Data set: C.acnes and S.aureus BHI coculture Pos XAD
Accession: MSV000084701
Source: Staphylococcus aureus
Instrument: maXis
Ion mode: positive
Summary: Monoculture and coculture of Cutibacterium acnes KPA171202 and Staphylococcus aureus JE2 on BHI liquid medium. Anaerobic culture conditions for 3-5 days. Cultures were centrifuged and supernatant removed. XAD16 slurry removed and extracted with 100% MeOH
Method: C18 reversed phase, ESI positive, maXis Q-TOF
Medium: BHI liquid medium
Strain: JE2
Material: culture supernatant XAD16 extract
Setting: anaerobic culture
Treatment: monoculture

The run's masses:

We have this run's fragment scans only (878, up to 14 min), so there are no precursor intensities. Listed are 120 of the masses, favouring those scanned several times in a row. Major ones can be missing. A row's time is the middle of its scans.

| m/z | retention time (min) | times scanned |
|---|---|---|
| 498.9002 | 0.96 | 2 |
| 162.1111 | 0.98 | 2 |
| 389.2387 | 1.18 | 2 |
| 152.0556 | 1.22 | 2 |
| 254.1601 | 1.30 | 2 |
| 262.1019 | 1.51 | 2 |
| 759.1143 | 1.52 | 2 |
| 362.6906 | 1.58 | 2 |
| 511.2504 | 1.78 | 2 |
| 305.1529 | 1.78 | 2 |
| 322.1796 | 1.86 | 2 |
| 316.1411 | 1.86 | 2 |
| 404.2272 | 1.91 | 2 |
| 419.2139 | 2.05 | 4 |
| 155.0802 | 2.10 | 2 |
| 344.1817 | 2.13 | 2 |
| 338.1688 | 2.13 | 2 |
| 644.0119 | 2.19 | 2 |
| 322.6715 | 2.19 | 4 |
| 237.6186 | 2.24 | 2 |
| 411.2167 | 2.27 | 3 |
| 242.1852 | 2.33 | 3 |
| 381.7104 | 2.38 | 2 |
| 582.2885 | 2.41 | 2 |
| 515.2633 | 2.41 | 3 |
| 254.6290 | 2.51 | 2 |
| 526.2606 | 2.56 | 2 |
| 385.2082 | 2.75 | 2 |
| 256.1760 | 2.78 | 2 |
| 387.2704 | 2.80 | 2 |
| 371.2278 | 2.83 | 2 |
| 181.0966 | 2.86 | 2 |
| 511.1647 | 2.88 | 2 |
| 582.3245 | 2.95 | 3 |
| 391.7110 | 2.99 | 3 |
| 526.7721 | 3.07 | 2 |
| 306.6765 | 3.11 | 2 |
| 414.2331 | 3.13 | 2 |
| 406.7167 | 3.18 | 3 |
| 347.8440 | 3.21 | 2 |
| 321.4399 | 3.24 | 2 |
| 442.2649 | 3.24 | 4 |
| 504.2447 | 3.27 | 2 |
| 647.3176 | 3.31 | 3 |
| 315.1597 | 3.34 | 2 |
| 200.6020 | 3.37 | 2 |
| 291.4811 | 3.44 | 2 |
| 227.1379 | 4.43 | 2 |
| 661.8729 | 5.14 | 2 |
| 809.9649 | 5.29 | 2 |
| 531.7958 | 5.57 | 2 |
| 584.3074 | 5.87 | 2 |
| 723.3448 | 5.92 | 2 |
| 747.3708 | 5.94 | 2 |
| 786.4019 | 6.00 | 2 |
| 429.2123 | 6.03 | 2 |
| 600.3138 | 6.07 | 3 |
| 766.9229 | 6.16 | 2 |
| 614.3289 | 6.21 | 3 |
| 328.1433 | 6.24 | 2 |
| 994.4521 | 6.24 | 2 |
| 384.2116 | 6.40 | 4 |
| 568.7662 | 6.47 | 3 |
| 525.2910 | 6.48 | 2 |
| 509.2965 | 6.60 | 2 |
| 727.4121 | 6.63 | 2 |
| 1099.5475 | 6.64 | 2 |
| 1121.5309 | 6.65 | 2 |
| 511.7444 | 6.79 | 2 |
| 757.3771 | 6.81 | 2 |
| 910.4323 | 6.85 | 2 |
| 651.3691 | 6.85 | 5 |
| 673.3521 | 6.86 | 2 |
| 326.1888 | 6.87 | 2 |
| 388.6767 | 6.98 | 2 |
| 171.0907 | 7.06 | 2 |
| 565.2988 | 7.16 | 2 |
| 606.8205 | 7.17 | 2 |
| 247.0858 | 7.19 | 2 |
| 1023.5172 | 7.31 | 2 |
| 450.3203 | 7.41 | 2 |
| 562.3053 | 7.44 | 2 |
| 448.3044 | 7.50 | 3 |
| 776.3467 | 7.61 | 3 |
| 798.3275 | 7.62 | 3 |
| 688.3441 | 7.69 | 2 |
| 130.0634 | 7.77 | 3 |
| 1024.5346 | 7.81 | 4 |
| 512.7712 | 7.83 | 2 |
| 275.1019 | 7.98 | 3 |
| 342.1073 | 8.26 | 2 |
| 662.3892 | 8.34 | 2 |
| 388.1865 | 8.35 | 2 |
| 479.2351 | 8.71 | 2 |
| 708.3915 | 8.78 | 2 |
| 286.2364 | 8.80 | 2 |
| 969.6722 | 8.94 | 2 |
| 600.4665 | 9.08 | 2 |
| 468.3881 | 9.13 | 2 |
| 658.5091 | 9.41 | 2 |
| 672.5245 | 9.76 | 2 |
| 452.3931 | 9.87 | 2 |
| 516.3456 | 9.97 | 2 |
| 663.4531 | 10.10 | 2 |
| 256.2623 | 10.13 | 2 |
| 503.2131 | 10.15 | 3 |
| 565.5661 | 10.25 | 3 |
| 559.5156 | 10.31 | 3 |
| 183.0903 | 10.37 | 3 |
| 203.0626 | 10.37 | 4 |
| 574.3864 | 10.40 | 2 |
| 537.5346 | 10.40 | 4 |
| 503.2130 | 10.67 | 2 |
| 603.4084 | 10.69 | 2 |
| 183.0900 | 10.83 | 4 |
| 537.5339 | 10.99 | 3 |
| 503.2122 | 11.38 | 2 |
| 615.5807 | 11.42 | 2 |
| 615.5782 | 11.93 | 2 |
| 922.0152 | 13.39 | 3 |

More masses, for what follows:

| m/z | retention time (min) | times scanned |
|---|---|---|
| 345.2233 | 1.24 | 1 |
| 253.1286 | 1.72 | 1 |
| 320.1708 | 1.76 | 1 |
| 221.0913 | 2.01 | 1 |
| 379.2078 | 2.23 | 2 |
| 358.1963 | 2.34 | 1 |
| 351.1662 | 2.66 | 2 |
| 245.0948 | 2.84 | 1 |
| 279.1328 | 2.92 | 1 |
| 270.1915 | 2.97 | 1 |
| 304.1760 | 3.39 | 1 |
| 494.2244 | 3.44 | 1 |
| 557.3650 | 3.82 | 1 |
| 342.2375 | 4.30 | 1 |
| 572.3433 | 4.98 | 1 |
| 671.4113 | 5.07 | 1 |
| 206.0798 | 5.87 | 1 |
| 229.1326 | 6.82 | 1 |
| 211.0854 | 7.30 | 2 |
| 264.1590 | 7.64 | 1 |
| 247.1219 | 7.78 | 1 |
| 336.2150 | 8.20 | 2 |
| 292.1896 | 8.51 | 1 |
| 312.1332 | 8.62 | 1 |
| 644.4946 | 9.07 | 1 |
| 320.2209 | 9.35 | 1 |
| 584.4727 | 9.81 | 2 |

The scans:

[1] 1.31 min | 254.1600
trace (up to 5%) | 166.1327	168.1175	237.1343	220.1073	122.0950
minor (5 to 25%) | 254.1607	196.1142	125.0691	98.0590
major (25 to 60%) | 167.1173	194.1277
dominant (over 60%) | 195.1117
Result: [M+H]+ of C11H19N5O2; a weak lead is Verpacamide A, NC(N)=NCCCC1NC(=O)C2CCCN2C1=O or something close to it. (p = 0.59). Likely class: Carboxylic acids and derivatives.
Annotated peaks: 98.0590 C5H8NO+; 166.1327 C9H16N3+ loss of C2H4N2O2; 167.1173 C9H15N2O+ loss of C2H5N3O; 194.1277 C10H16N3O+ loss of CH4N2O; 195.1117 C10H15N2O2+ loss of CH5N3; 254.1607 precursor

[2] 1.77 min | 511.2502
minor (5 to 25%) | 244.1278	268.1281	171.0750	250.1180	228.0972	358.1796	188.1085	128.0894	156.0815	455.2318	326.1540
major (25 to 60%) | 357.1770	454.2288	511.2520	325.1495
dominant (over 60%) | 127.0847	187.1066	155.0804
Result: [M+H]+ of C22H34N6O8; a weak lead is CC(NC(=O)C1CCCN1C(=O)CNC(=O)C1CC(O)CN1C(=O)C1CCCN1C(=O)CN)C(=O)O or something close to it. (p = 0.57). Likely class: Polypeptides.
Annotated peaks: 127.0847 C6H11N2O+; 155.0804 C7H11N2O2+; 171.0750 C7H11N2O3+; 187.1066 C8H15N2O3+; 244.1278 C10H18N3O4+; 250.1180 C14H18O4+•; 325.1495 C16H23NO6+•; 511.2520 precursor

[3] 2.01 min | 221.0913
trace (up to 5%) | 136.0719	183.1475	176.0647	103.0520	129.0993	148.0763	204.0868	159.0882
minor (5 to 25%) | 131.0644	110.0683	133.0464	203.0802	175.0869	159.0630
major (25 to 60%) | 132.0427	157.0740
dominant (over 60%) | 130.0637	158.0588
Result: Tentatively Oxindolylalanine, NC(CC1C(=O)Nc2ccccc21)C(=O)O (C11H12N2O3, [M+H]+). A better scan would help confirm this. (p = 0.51).
Chance of each structure for C11H12N2O3 [M+H]+: Oxindolylalanine, NC(CC1C(=O)Nc2ccccc21)C(=O)O, p=51%; 2-amino-3-(3-hydroxyindol-3-yl)propanoic acid, NC(CC1(O)C=Nc2ccccc21)C(=O)O, p=3%; not listed, p=46%
Annotated peaks: 130.0637 C9H8N+ loss of C2H5NO3; 132.0427 C8H6NO+ loss of C3H7NO2; 157.0740 C10H9N2+ loss of CH2O2 + H2O; 158.0588 C10H8NO+ loss of CH5NO2; 203.0802 C11H11N2O2+ loss of H2O

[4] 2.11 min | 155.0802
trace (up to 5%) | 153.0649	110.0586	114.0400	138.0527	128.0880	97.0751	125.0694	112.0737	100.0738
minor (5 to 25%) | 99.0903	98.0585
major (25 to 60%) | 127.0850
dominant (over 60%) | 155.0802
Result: [M+H]+ of C7H10N2O2; probably Cyclo-prolylglycine, O=C1NCC(=O)N2CCCC12 or a near isomer. (p = 0.87). Likely class: Carboxylic acids and derivatives.
Annotated peaks: 98.0585 C5H8NO+ loss of C2H3NO; 99.0903 C5H11N2+ loss of C2O2; 110.0586 C6H8NO+ loss of CH3NO; 127.0850 C6H11N2O+ loss of CO; 155.0802 precursor

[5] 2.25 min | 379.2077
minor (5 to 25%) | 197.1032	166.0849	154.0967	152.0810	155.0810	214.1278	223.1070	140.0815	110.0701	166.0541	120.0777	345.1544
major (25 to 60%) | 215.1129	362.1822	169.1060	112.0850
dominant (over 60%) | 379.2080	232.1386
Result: [M+H]+ of C17H26N6O4; probably Arg-Gly-Phe, NC(N)=NCCCC(N)C(=O)NCC(=O)NC(Cc1ccccc1)C(=O)O or a near isomer. (p = 0.72). Likely class: Polypeptides.
Annotated peaks: 110.0701 C5H8N3+; 140.0815 C6H10N3O+; 152.0810 C7H10N3O+; 154.0967 C7H12N3O+; 155.0810 C7H11N2O2+; 166.0849 C9H12NO2+; 197.1032 C10H15NO3+•; 214.1278 C8H16N5O2+; 215.1129 C8H15N4O3+; 223.1070 C11H15N2O3+; 232.1386 C8H18N5O3+; 379.2080 precursor

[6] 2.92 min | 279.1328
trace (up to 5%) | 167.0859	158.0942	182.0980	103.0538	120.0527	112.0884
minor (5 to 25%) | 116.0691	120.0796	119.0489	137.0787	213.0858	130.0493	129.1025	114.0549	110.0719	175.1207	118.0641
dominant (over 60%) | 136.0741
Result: [M+H]+ of C14H18N2O4; a weak lead is tyrosyl-proline, NC(Cc1ccc(O)cc1)C(=O)N1CCCC1C(=O)O or something close to it. (p = 0.52). Likely class: Carboxylic acids and derivatives.
Annotated peaks: 114.0549 C5H8NO2+; 116.0691 C5H10NO2+; 118.0641 C8H8N+; 119.0489 C8H7O+; 120.0796 C8H10N+; 130.0493 C5H8NO3+; 136.0741 C8H10NO+; 175.1207 C11H15N2+; 213.0858 C9H13N2O4+ loss of C5H6

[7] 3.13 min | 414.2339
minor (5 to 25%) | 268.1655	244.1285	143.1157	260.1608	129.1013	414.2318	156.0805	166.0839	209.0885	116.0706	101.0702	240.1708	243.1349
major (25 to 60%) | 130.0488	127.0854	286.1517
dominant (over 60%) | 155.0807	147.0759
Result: [M+H]+ of C18H31N5O6; a weak lead is CC(C)CC(NC(=O)CNC(=O)C1CCCN1)C(=O)NC(CCC(N)=O)C(=O)O or something close to it. (p = 0.51). Likely class: Polypeptides.
Chance of each structure for C18H31N5O6 [M+H]+: CC(C)CC(NC(=O)CNC(=O)C1CCCN1)C(=O)NC(CCC(N)=O)C(=O)O, p=19%; CCC(C)C(NC(=O)CNC(=O)C1CCCN1)C(=O)NC(CCC(N)=O)C(=O)O (in silico), p=5%; not listed, p=76%
Annotated peaks: 101.0702 C4H9N2O+; 116.0706 C5H10NO2+; 127.0854 C6H11N2O+; 129.1013 C6H13N2O+; 130.0488 C5H8NO3+; 147.0759 C5H11N2O3+; 155.0807 C7H11N2O2+; 156.0805 C11H10N+; 166.0839 C7H10N4O+•; 286.1517 C16H20N3O2+; 414.2318 precursor

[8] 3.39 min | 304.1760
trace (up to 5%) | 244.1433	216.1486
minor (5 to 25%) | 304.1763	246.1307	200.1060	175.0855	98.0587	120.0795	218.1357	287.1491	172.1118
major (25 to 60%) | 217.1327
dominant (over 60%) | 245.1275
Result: [M+H]+ of C15H21N5O2; probably N=C(N)NCCCC1NC(=O)C(Cc2ccccc2)NC1=O or a near isomer. (p = 0.75). Likely class: Carboxylic acids and derivatives.
Annotated peaks: 98.0587 C5H8NO+; 120.0795 C8H10N+; 172.1118 C12H14N+; 175.0855 C10H11N2O+; 200.1060 C13H14NO+; 217.1327 C13H17N2O+ loss of C2H5N3O; 245.1275 C14H17N2O2+ loss of CH5N3; 287.1491 C15H19N4O2+ loss of NH3; 304.1763 precursor

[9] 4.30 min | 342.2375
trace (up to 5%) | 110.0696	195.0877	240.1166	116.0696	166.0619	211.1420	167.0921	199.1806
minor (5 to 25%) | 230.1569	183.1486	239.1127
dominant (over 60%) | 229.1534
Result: [M+H]+ of C17H31N3O4; probably diprotin A, CCC(C)C(N)C(=O)N1CCCC1C(=O)NC(C(=O)O)C(C)CC or a near isomer. (p = 0.89). Likely class: Carboxylic acids and derivatives.
Chance of each structure for C17H31N3O4 [M+H]+: diprotin A, CCC(C)C(N)C(=O)N1CCCC1C(=O)NC(C(=O)O)C(C)CC, p=14%; Leu-Pro-Ile, CCC(C)C(NC(=O)C1CCCN1C(=O)C(N)CC(C)C)C(=O)O, p=3%; not listed, p=83%
Annotated peaks: 110.0696 C5H8N3+; 183.1486 C10H19N2O+; 229.1534 C11H21N2O3+

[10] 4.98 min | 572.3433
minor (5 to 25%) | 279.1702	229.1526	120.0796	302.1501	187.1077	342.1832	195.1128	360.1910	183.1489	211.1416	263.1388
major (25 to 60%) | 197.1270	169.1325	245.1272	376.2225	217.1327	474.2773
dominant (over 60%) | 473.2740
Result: [M+H]+ of C30H45N5O6; a weak lead is CC(C)CC(NC(=O)C(Cc1ccccc1)NC(=O)C1CCCN1C(=O)C1CCCN1C(=O)C(N)C(C)C)C(=O)O or something close to it. (p = 0.52). Likely class: Polypeptides.
Chance of each structure for C30H45N5O6 [M+H]+: CC(C)CC(NC(=O)C(Cc1ccccc1)NC(=O)C1CCCN1C(=O)C1CCCN1C(=O)C(N)C(C)C)C(=O)O, p=30%; CCC(C)C(NC(=O)C(Cc1ccccc1)NC(=O)C1CCCN1C(=O)C1CCCN1C(=O)C(N)C(C)C)C(=O)O (in silico), p=3%; not listed, p=67%
Annotated peaks: 120.0796 C8H10N+; 169.1325 C9H17N2O+; 197.1270 C10H17N2O2+; 211.1416 C11H19N2O2+; 217.1327 C13H17N2O+; 229.1526 C11H21N2O3+; 245.1272 C14H17N2O2+; 263.1388 C17H17N3+•; 279.1702 C18H21N3+•; 360.1910 C21H28O5+•

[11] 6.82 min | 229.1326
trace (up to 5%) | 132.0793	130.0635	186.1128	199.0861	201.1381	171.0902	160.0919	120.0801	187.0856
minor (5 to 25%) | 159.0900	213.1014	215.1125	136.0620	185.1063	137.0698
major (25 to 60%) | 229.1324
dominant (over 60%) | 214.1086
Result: Likely Aureusimine B, CC(C)c1ncc(Cc2ccccc2)[nH]c1=O (C14H16N2O, [M+H]+). (p = 0.72). Likely class: Diazines.
Chance of each structure for C14H16N2O [M+H]+: Aureusimine B, CC(C)c1ncc(Cc2ccccc2)[nH]c1=O, p=72%; not listed, p=28%
Annotated peaks: 130.0635 C9H8N+ loss of C5H9NO; 132.0793 C9H10N+ loss of C5H7NO; 137.0698 C7H9N2O+ from *c1cnc(C(C)C)c(=O)[nH]1; 159.0900 C10H11N2+ loss of C4H6O; 185.1063 C12H13N2+ loss of C2H4O; 213.1014 C13H13N2O+ loss of CH4; 214.1086 C13H14N2O+•; 229.1324 precursor

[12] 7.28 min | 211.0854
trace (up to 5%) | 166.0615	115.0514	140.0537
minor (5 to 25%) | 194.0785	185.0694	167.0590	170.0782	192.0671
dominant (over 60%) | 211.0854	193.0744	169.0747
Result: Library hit: 1-acetyl beta carboline; C13H10N2O; [M+H]+; CC(=O)c1nccc2c1[nH]c1ccccc12. No standard was run, so an isomer is possible. Class: Alkaloids and derivatives > Harmala alkaloids.
Annotated peaks: 167.0590 C11H7N2+ loss of C2H4O; 169.0747 C11H9N2+ loss of C2H2O; 185.0694 C11H9N2O+ loss of C2H2; 193.0744 C13H9N2+ loss of H2O; 211.0854 precursor

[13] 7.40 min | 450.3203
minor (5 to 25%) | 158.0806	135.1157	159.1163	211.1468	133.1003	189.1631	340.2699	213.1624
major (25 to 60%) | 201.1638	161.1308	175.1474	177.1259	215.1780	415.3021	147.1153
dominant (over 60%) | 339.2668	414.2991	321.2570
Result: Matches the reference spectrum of Glycoursodeoxycholic acid. Formula C26H43NO5, ion [M+H]+, structure CC(CCC(=O)NCC(=O)O)C1CCC2C3C(O)CC4CC(O)CCC4(C)C3CCC12C. Alternative with the same formula: glycodeoxycholic acid (CC(CCC(=O)NCC(=O)O)C1CCC2C3CCC4CC(O)CCC4(C)C3CC(O)C12C). Class: Lipids and lipid-like molecules / Steroids and steroid derivatives.
Annotated peaks: 133.1003 C10H13+; 135.1157 C10H15+; 147.1153 C11H15+; 158.0806 C7H12NO3+; 159.1163 C12H15+; 161.1308 C12H17+; 175.1474 C13H19+; 177.1259 C12H17O+; 189.1631 C14H21+; 211.1468 C16H19+; 213.1624 C16H21+; 215.1780 C16H23+; 339.2668 C24H35O+

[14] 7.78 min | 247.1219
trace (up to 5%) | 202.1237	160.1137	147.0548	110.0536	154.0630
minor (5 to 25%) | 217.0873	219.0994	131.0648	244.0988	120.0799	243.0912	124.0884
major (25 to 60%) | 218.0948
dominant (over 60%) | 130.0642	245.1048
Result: Likely 3,3'-Diindolylmethane, c1ccc2c(Cc3c[nH]c4ccccc34)c[nH]c2c1 (C17H14N2, [M+H]+). (p = 0.71).
Chance of each structure for C17H14N2 [M+H]+: 3,3'-Diindolylmethane, c1ccc2c(Cc3c[nH]c4ccccc34)c[nH]c2c1, p=71%; not listed, p=29%
Annotated peaks: 120.0799 C8H10N+; 130.0642 C9H8N+ indolylmethyl (quinolinium); 217.0873 C16H11N+•; 218.0948 C16H12N+ loss of CH3N

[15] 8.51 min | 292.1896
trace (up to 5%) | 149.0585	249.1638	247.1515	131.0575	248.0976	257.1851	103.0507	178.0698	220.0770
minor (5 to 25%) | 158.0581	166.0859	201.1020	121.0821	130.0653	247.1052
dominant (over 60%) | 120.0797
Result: [M+H]+ of C17H25NO3; a weak lead is Phe-C8:0, CCCCCCCC(=O)NC(Cc1ccccc1)C(=O)O or something close to it. A better scan would help confirm this. (p = 0.69).
Chance of each structure for C17H25NO3 [M+H]+: Phe-C8:0, CCCCCCCC(=O)NC(Cc1ccccc1)C(=O)O, p=38%; 2-(5,5-dimethylhexanoylamino)-3-phenylpropanoic acid, CC(C)(C)CCCC(=O)NC(Cc1ccccc1)C(=O)O, p=3%; CCCC(C)CCC(=O)NC(Cc1ccccc1)C(=O)O (in silico), p=3%; not listed, p=56%
Annotated peaks: 120.0797 C8H10N+; 149.0585 C9H9O2+; 158.0581 C10H8NO+; 166.0859 C9H12NO2+

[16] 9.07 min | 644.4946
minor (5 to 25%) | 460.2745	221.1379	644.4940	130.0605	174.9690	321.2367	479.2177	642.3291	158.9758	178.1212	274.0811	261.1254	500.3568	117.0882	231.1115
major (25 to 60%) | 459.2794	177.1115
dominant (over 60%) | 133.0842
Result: [M+NH4]+ of C32H66O11; a weak lead is CCCCCCCCCCCCOCCOCCOCCOCCOCCOCCOCCOCCOCCOCCO or something close to it. A better scan would help confirm this. (p = 0.65).
Annotated peaks: 133.0842 C6H13O3+; 177.1115 C8H17O4+; 178.1212 C11H16NO+; 644.4940 precursor

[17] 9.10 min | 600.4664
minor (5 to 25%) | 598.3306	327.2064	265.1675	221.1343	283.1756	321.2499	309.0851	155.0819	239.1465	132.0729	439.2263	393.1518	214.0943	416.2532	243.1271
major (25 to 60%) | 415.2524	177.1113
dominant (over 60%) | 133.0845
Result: [M+NH4]+ of C30H62O10; a weak lead is Polidocanol, CCCCCCCCCCCCOCCOCCOCCOCCOCCOCCOCCOCCOCCO or something close to it. (p = 0.58). Likely class: Organooxygen compounds.
Annotated peaks: 133.0845 C6H13O3+; 177.1113 C8H17O4+; 239.1465 C10H23O6+

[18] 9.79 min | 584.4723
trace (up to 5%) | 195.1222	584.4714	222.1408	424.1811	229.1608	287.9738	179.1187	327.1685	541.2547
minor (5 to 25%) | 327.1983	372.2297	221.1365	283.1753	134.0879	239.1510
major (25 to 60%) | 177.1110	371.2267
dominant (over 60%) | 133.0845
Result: [M+NH4]+ of C30H62O9; a weak lead is CCCCCCCCCCCCCCOCCOCCOCCOCCOCCOCCOCCOCCO or something close to it. A better scan would help confirm this. (p = 0.60).
Annotated peaks: 133.0845 C6H13O3+; 177.1110 C8H17O4+; 221.1365 C10H21O5+; 327.1983 C14H31O8+; 584.4714 precursor

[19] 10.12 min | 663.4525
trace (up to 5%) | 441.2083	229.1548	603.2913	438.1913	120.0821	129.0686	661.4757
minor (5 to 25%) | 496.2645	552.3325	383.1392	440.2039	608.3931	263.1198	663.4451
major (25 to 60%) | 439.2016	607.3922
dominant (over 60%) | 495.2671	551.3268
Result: Likely Tris(2,4-di-tert-butylphenyl)phosphate, CC(C)(C)c1ccc(OP(=O)(Oc2ccc(C(C)(C)C)cc2C(C)(C)C)Oc2ccc(C(C)(C)C)cc2C(C)(C)C)c(C(C)(C)C)c1 (C42H63O4P, [M+H]+).

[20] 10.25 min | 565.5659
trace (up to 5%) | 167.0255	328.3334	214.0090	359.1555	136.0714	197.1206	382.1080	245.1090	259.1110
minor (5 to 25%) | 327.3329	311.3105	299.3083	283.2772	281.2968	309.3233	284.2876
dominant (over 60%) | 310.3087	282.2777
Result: [M+H]+ of C36H72N2O2; probably N-[2-(hexadecanoylamino)ethyl]octadecanamide, CCCCCCCCCCCCCCCCCC(=O)NCCNC(=O)CCCCCCCCCCCCCCC or a near isomer. (p = 0.72). Likely class: Fatty Acyls. A better scan would help confirm this.
Annotated peaks: 282.2777 C18H36NO+; 309.3233 C20H41N2+; 310.3087 C20H40NO+

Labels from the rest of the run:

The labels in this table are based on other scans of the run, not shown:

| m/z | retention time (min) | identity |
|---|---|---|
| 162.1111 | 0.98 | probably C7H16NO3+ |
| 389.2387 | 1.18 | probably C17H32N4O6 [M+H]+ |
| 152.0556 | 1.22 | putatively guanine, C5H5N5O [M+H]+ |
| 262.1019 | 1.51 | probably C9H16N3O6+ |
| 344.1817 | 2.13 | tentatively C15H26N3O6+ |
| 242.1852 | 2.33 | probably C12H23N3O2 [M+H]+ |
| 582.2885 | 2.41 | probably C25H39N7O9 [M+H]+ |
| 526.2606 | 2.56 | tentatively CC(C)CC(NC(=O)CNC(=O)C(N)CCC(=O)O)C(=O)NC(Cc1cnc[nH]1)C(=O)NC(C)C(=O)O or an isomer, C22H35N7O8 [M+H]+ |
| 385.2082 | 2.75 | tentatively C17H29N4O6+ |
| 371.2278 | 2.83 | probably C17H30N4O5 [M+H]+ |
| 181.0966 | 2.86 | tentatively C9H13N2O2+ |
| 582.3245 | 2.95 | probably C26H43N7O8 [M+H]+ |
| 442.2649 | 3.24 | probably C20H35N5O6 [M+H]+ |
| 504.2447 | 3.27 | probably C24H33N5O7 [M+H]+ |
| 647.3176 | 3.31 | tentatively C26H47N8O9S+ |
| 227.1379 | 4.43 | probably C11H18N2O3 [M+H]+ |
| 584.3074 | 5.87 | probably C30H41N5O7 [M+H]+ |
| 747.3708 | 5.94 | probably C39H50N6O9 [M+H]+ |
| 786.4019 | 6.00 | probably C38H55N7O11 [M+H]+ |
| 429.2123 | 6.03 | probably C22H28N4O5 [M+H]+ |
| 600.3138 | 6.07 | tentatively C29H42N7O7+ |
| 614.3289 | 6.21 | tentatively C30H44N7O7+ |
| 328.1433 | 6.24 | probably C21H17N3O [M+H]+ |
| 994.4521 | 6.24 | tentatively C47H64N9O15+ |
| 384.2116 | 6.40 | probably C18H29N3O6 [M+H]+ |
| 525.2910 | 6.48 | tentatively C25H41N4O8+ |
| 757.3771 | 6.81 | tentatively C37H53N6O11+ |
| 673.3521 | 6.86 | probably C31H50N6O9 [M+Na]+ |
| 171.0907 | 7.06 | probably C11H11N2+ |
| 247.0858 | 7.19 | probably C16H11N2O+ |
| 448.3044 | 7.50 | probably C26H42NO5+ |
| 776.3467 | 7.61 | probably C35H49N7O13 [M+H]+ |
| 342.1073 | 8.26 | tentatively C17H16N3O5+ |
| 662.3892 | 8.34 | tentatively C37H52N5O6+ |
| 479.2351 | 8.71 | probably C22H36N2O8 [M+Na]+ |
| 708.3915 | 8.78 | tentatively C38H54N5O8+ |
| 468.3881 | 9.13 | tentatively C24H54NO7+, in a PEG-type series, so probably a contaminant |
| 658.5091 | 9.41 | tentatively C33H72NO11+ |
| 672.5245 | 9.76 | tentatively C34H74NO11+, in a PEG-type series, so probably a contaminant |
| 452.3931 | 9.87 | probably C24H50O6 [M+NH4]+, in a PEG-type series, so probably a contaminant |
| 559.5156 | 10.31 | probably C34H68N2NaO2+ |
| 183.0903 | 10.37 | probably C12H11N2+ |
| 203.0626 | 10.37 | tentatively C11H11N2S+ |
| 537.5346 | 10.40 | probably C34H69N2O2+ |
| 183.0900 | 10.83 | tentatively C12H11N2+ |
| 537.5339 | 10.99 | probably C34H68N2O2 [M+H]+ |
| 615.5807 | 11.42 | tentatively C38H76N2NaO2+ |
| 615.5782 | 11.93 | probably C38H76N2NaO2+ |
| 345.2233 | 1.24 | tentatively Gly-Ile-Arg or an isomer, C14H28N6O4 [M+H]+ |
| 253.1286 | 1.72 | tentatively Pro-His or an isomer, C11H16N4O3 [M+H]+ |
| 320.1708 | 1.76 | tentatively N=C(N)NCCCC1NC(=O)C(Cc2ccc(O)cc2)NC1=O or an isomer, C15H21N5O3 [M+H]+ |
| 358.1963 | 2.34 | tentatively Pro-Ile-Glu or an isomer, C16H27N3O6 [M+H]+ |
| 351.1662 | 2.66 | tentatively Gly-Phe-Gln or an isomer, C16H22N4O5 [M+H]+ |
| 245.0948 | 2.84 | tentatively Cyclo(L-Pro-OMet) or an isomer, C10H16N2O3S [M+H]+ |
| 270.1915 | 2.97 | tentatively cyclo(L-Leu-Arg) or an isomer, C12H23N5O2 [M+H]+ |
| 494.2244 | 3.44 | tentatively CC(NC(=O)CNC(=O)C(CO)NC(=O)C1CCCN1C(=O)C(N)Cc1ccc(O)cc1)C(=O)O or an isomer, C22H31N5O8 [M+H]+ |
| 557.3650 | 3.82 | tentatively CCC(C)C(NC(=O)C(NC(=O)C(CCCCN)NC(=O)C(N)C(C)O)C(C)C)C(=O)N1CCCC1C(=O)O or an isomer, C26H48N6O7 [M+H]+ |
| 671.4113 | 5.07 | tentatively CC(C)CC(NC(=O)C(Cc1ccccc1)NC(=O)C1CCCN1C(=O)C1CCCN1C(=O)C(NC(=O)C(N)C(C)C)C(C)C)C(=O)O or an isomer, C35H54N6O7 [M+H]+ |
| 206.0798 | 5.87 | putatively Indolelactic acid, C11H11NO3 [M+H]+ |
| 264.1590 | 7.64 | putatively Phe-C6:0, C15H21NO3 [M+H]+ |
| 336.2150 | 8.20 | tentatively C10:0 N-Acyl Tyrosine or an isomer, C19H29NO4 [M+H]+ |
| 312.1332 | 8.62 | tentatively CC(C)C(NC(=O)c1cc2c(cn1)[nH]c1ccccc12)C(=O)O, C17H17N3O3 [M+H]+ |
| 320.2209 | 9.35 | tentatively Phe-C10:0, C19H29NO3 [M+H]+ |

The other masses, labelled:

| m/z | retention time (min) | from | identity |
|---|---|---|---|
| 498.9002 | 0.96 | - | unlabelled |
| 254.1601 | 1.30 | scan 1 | tentatively Verpacamide A or an isomer, C11H19N5O2 [M+H]+ |
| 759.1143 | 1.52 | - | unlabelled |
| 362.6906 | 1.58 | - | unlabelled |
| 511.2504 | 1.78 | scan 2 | tentatively CC(NC(=O)C1CCCN1C(=O)CNC(=O)C1CC(O)CN1C(=O)C1CCCN1C(=O)CN)C(=O)O or an isomer, C22H34N6O8 [M+H]+ |
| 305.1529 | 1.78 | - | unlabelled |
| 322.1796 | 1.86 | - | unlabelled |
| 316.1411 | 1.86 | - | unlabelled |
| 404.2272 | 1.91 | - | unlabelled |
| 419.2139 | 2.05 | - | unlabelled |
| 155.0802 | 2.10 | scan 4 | likely Cyclo-prolylglycine or an isomer, C7H10N2O2 [M+H]+ |
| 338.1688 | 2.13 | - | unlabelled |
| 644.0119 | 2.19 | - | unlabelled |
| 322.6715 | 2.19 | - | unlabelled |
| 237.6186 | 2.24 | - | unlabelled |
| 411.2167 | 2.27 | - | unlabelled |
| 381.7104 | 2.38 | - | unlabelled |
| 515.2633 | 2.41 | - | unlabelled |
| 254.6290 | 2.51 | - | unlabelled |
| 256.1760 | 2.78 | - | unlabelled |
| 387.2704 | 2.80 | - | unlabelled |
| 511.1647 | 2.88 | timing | probably [2M+Na]+ of the molecule that gives 245.0948 (tentatively Cyclo(L-Pro-OMet) or an isomer) |
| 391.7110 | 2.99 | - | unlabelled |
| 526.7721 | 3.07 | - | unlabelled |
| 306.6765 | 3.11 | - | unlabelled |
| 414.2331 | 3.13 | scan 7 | tentatively CC(C)CC(NC(=O)CNC(=O)C1CCCN1)C(=O)NC(CCC(N)=O)C(=O)O or an isomer, C18H31N5O6 [M+H]+ |
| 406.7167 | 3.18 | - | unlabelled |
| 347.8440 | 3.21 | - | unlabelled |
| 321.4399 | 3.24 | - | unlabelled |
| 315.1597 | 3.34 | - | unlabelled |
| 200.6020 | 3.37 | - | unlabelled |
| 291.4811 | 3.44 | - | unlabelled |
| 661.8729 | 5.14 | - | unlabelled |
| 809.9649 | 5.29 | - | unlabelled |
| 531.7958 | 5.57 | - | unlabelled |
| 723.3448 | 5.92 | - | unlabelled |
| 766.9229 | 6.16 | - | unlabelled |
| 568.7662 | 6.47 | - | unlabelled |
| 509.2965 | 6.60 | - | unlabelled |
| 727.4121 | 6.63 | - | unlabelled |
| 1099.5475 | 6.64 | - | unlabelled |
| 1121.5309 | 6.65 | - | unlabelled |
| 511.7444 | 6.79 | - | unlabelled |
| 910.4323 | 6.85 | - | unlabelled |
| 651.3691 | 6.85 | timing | probably [M+H]+ of the molecule that gives 673.3521 (C31H50N6O9) |
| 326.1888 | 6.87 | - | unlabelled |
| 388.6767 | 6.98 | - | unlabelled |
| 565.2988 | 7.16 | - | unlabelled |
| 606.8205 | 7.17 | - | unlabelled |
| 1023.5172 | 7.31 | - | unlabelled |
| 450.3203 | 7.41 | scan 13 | putatively Glycoursodeoxycholic acid or an isomer, C26H43NO5 [M+H]+ |
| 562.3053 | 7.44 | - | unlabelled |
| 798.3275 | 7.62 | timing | probably [M+Na]+ of the molecule that gives 776.3467 (C35H49N7O13) |
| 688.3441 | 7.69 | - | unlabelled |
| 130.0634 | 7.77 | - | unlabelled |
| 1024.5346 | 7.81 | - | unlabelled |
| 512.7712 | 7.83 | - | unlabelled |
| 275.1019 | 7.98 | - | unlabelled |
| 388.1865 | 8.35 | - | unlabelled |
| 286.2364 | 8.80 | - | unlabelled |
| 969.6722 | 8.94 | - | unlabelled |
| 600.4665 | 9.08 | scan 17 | tentatively Polidocanol or an isomer, C30H62O10 [M+NH4]+, usually a lab contaminant |
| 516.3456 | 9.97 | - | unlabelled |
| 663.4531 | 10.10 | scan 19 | likely Tris(2,4-di-tert-butylphenyl)phosphate, C42H63O4P [M+H]+, usually a lab contaminant |
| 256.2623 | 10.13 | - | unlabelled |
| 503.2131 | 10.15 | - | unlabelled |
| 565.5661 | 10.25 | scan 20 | likely N-[2-(hexadecanoylamino)ethyl]octadecanamide or an isomer, C36H72N2O2 [M+H]+, usually a lab contaminant |
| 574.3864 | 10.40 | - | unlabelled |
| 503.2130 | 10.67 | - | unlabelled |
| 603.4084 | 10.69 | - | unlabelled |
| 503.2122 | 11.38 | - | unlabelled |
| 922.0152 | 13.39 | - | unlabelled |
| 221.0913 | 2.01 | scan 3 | tentatively Oxindolylalanine, C11H12N2O3 [M+H]+ |
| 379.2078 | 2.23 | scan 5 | likely Arg-Gly-Phe or an isomer, C17H26N6O4 [M+H]+ |
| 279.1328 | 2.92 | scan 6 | tentatively tyrosyl-proline or an isomer, C14H18N2O4 [M+H]+ |
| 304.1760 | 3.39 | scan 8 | likely N=C(N)NCCCC1NC(=O)C(Cc2ccccc2)NC1=O or an isomer, C15H21N5O2 [M+H]+ |
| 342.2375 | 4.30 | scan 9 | likely diprotin A or an isomer, C17H31N3O4 [M+H]+ |
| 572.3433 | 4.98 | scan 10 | tentatively CC(C)CC(NC(=O)C(Cc1ccccc1)NC(=O)C1CCCN1C(=O)C1CCCN1C(=O)C(N)C(C)C)C(=O)O or an isomer, C30H45N5O6 [M+H]+ |
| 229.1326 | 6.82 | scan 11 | likely Aureusimine B, C14H16N2O [M+H]+ |
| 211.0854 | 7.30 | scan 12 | putatively 1-acetyl beta carboline, C13H10N2O [M+H]+ |
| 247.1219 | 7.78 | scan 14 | likely 3,3'-Diindolylmethane, C17H14N2 [M+H]+ |
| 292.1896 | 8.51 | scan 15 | tentatively Phe-C8:0 or an isomer, C17H25NO3 [M+H]+ |
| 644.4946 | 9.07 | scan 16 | tentatively CCCCCCCCCCCCOCCOCCOCCOCCOCCOCCOCCOCCOCCOCCO or an isomer, C32H66O11 [M+NH4]+, usually a lab contaminant |
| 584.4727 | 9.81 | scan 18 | tentatively CCCCCCCCCCCCCCOCCOCCOCCOCCOCCOCCOCCOCCO or an isomer, C30H62O9 [M+NH4]+, usually a lab contaminant |

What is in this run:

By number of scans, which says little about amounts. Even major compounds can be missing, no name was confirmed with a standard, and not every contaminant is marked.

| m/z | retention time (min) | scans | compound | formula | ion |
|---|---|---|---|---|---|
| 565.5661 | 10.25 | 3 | likely N-[2-(hexadecanoylamino)ethyl]octadecanamide or an isomer, usually a lab contaminant | C36H72N2O2 | [M+H]+ |
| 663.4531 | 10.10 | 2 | likely Tris(2,4-di-tert-butylphenyl)phosphate, usually a lab contaminant | C42H63O4P | [M+H]+ |
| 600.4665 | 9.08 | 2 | tentatively Polidocanol or an isomer, usually a lab contaminant | C30H62O10 | [M+NH4]+ |
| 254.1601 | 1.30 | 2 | tentatively Verpacamide A or an isomer | C11H19N5O2 | [M+H]+ |
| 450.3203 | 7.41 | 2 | putatively Glycoursodeoxycholic acid or an isomer | C26H43NO5 | [M+H]+ |
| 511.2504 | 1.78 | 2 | tentatively CC(NC(=O)C1CCCN1C(=O)CNC(=O)C1CC(O)CN1C(=O)C1CCCN1C(=O)CN)C(=O)O or an isomer | C22H34N6O8 | [M+H]+ |
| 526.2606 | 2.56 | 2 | tentatively CC(C)CC(NC(=O)CNC(=O)C(N)CCC(=O)O)C(=O)NC(Cc1cnc[nH]1)C(=O)NC(C)C(=O)O or an isomer | C22H35N7O8 | [M+H]+ |
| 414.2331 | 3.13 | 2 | tentatively CC(C)CC(NC(=O)CNC(=O)C1CCCN1)C(=O)NC(CCC(N)=O)C(=O)O or an isomer | C18H31N5O6 | [M+H]+ |
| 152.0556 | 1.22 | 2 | putatively guanine | C5H5N5O | [M+H]+ |
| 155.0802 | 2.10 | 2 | likely Cyclo-prolylglycine or an isomer | C7H10N2O2 | [M+H]+ |
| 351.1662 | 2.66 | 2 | tentatively Gly-Phe-Gln or an isomer | C16H22N4O5 | [M+H]+ |
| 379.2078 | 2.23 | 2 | likely Arg-Gly-Phe or an isomer | C17H26N6O4 | [M+H]+ |
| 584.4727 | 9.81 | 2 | tentatively CCCCCCCCCCCCCCOCCOCCOCCOCCOCCOCCOCCOCCO or an isomer, usually a lab contaminant | C30H62O9 | [M+NH4]+ |
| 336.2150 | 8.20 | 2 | tentatively C10:0 N-Acyl Tyrosine or an isomer | C19H29NO4 | [M+H]+ |
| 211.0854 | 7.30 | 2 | putatively 1-acetyl beta carboline | C13H10N2O | [M+H]+ |
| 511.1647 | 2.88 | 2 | tentatively Cyclo(L-Pro-OMet) or an isomer | C10H16N2O3S | probably [2M+Na]+ |
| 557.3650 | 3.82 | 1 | tentatively CCC(C)C(NC(=O)C(NC(=O)C(CCCCN)NC(=O)C(N)C(C)O)C(C)C)C(=O)N1CCCC1C(=O)O or an isomer | C26H48N6O7 | [M+H]+ |
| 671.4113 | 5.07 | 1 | tentatively CC(C)CC(NC(=O)C(Cc1ccccc1)NC(=O)C1CCCN1C(=O)C1CCCN1C(=O)C(NC(=O)C(N)C(C)C)C(C)C)C(=O)O or an isomer | C35H54N6O7 | [M+H]+ |
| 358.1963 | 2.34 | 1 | tentatively Pro-Ile-Glu or an isomer | C16H27N3O6 | [M+H]+ |
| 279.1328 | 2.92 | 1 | tentatively tyrosyl-proline or an isomer | C14H18N2O4 | [M+H]+ |
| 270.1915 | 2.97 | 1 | tentatively cyclo(L-Leu-Arg) or an isomer | C12H23N5O2 | [M+H]+ |
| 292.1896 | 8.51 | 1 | tentatively Phe-C8:0 or an isomer | C17H25NO3 | [M+H]+ |
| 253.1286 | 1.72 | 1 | tentatively Pro-His or an isomer | C11H16N4O3 | [M+H]+ |
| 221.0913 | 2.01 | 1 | tentatively Oxindolylalanine | C11H12N2O3 | [M+H]+ |
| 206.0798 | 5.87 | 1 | putatively Indolelactic acid | C11H11NO3 | [M+H]+ |
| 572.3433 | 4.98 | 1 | tentatively CC(C)CC(NC(=O)C(Cc1ccccc1)NC(=O)C1CCCN1C(=O)C1CCCN1C(=O)C(N)C(C)C)C(=O)O or an isomer | C30H45N5O6 | [M+H]+ |
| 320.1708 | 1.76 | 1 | tentatively N=C(N)NCCCC1NC(=O)C(Cc2ccc(O)cc2)NC1=O or an isomer | C15H21N5O3 | [M+H]+ |
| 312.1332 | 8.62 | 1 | tentatively CC(C)C(NC(=O)c1cc2c(cn1)[nH]c1ccccc12)C(=O)O | C17H17N3O3 | [M+H]+ |
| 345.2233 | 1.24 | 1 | tentatively Gly-Ile-Arg or an isomer | C14H28N6O4 | [M+H]+ |
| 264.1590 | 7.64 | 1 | putatively Phe-C6:0 | C15H21NO3 | [M+H]+ |
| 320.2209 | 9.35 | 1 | tentatively Phe-C10:0 | C19H29NO3 | [M+H]+ |
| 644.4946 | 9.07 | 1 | tentatively CCCCCCCCCCCCOCCOCCOCCOCCOCCOCCOCCOCCOCCOCCO or an isomer, usually a lab contaminant | C32H66O11 | [M+NH4]+ |
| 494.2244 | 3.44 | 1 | tentatively CC(NC(=O)CNC(=O)C(CO)NC(=O)C1CCCN1C(=O)C(N)Cc1ccc(O)cc1)C(=O)O or an isomer | C22H31N5O8 | [M+H]+ |
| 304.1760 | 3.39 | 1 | likely N=C(N)NCCCC1NC(=O)C(Cc2ccccc2)NC1=O or an isomer | C15H21N5O2 | [M+H]+ |
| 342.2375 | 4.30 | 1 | likely diprotin A or an isomer | C17H31N3O4 | [M+H]+ |
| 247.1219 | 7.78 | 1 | likely 3,3'-Diindolylmethane | C17H14N2 | [M+H]+ |
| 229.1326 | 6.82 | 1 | likely Aureusimine B | C14H16N2O | [M+H]+ |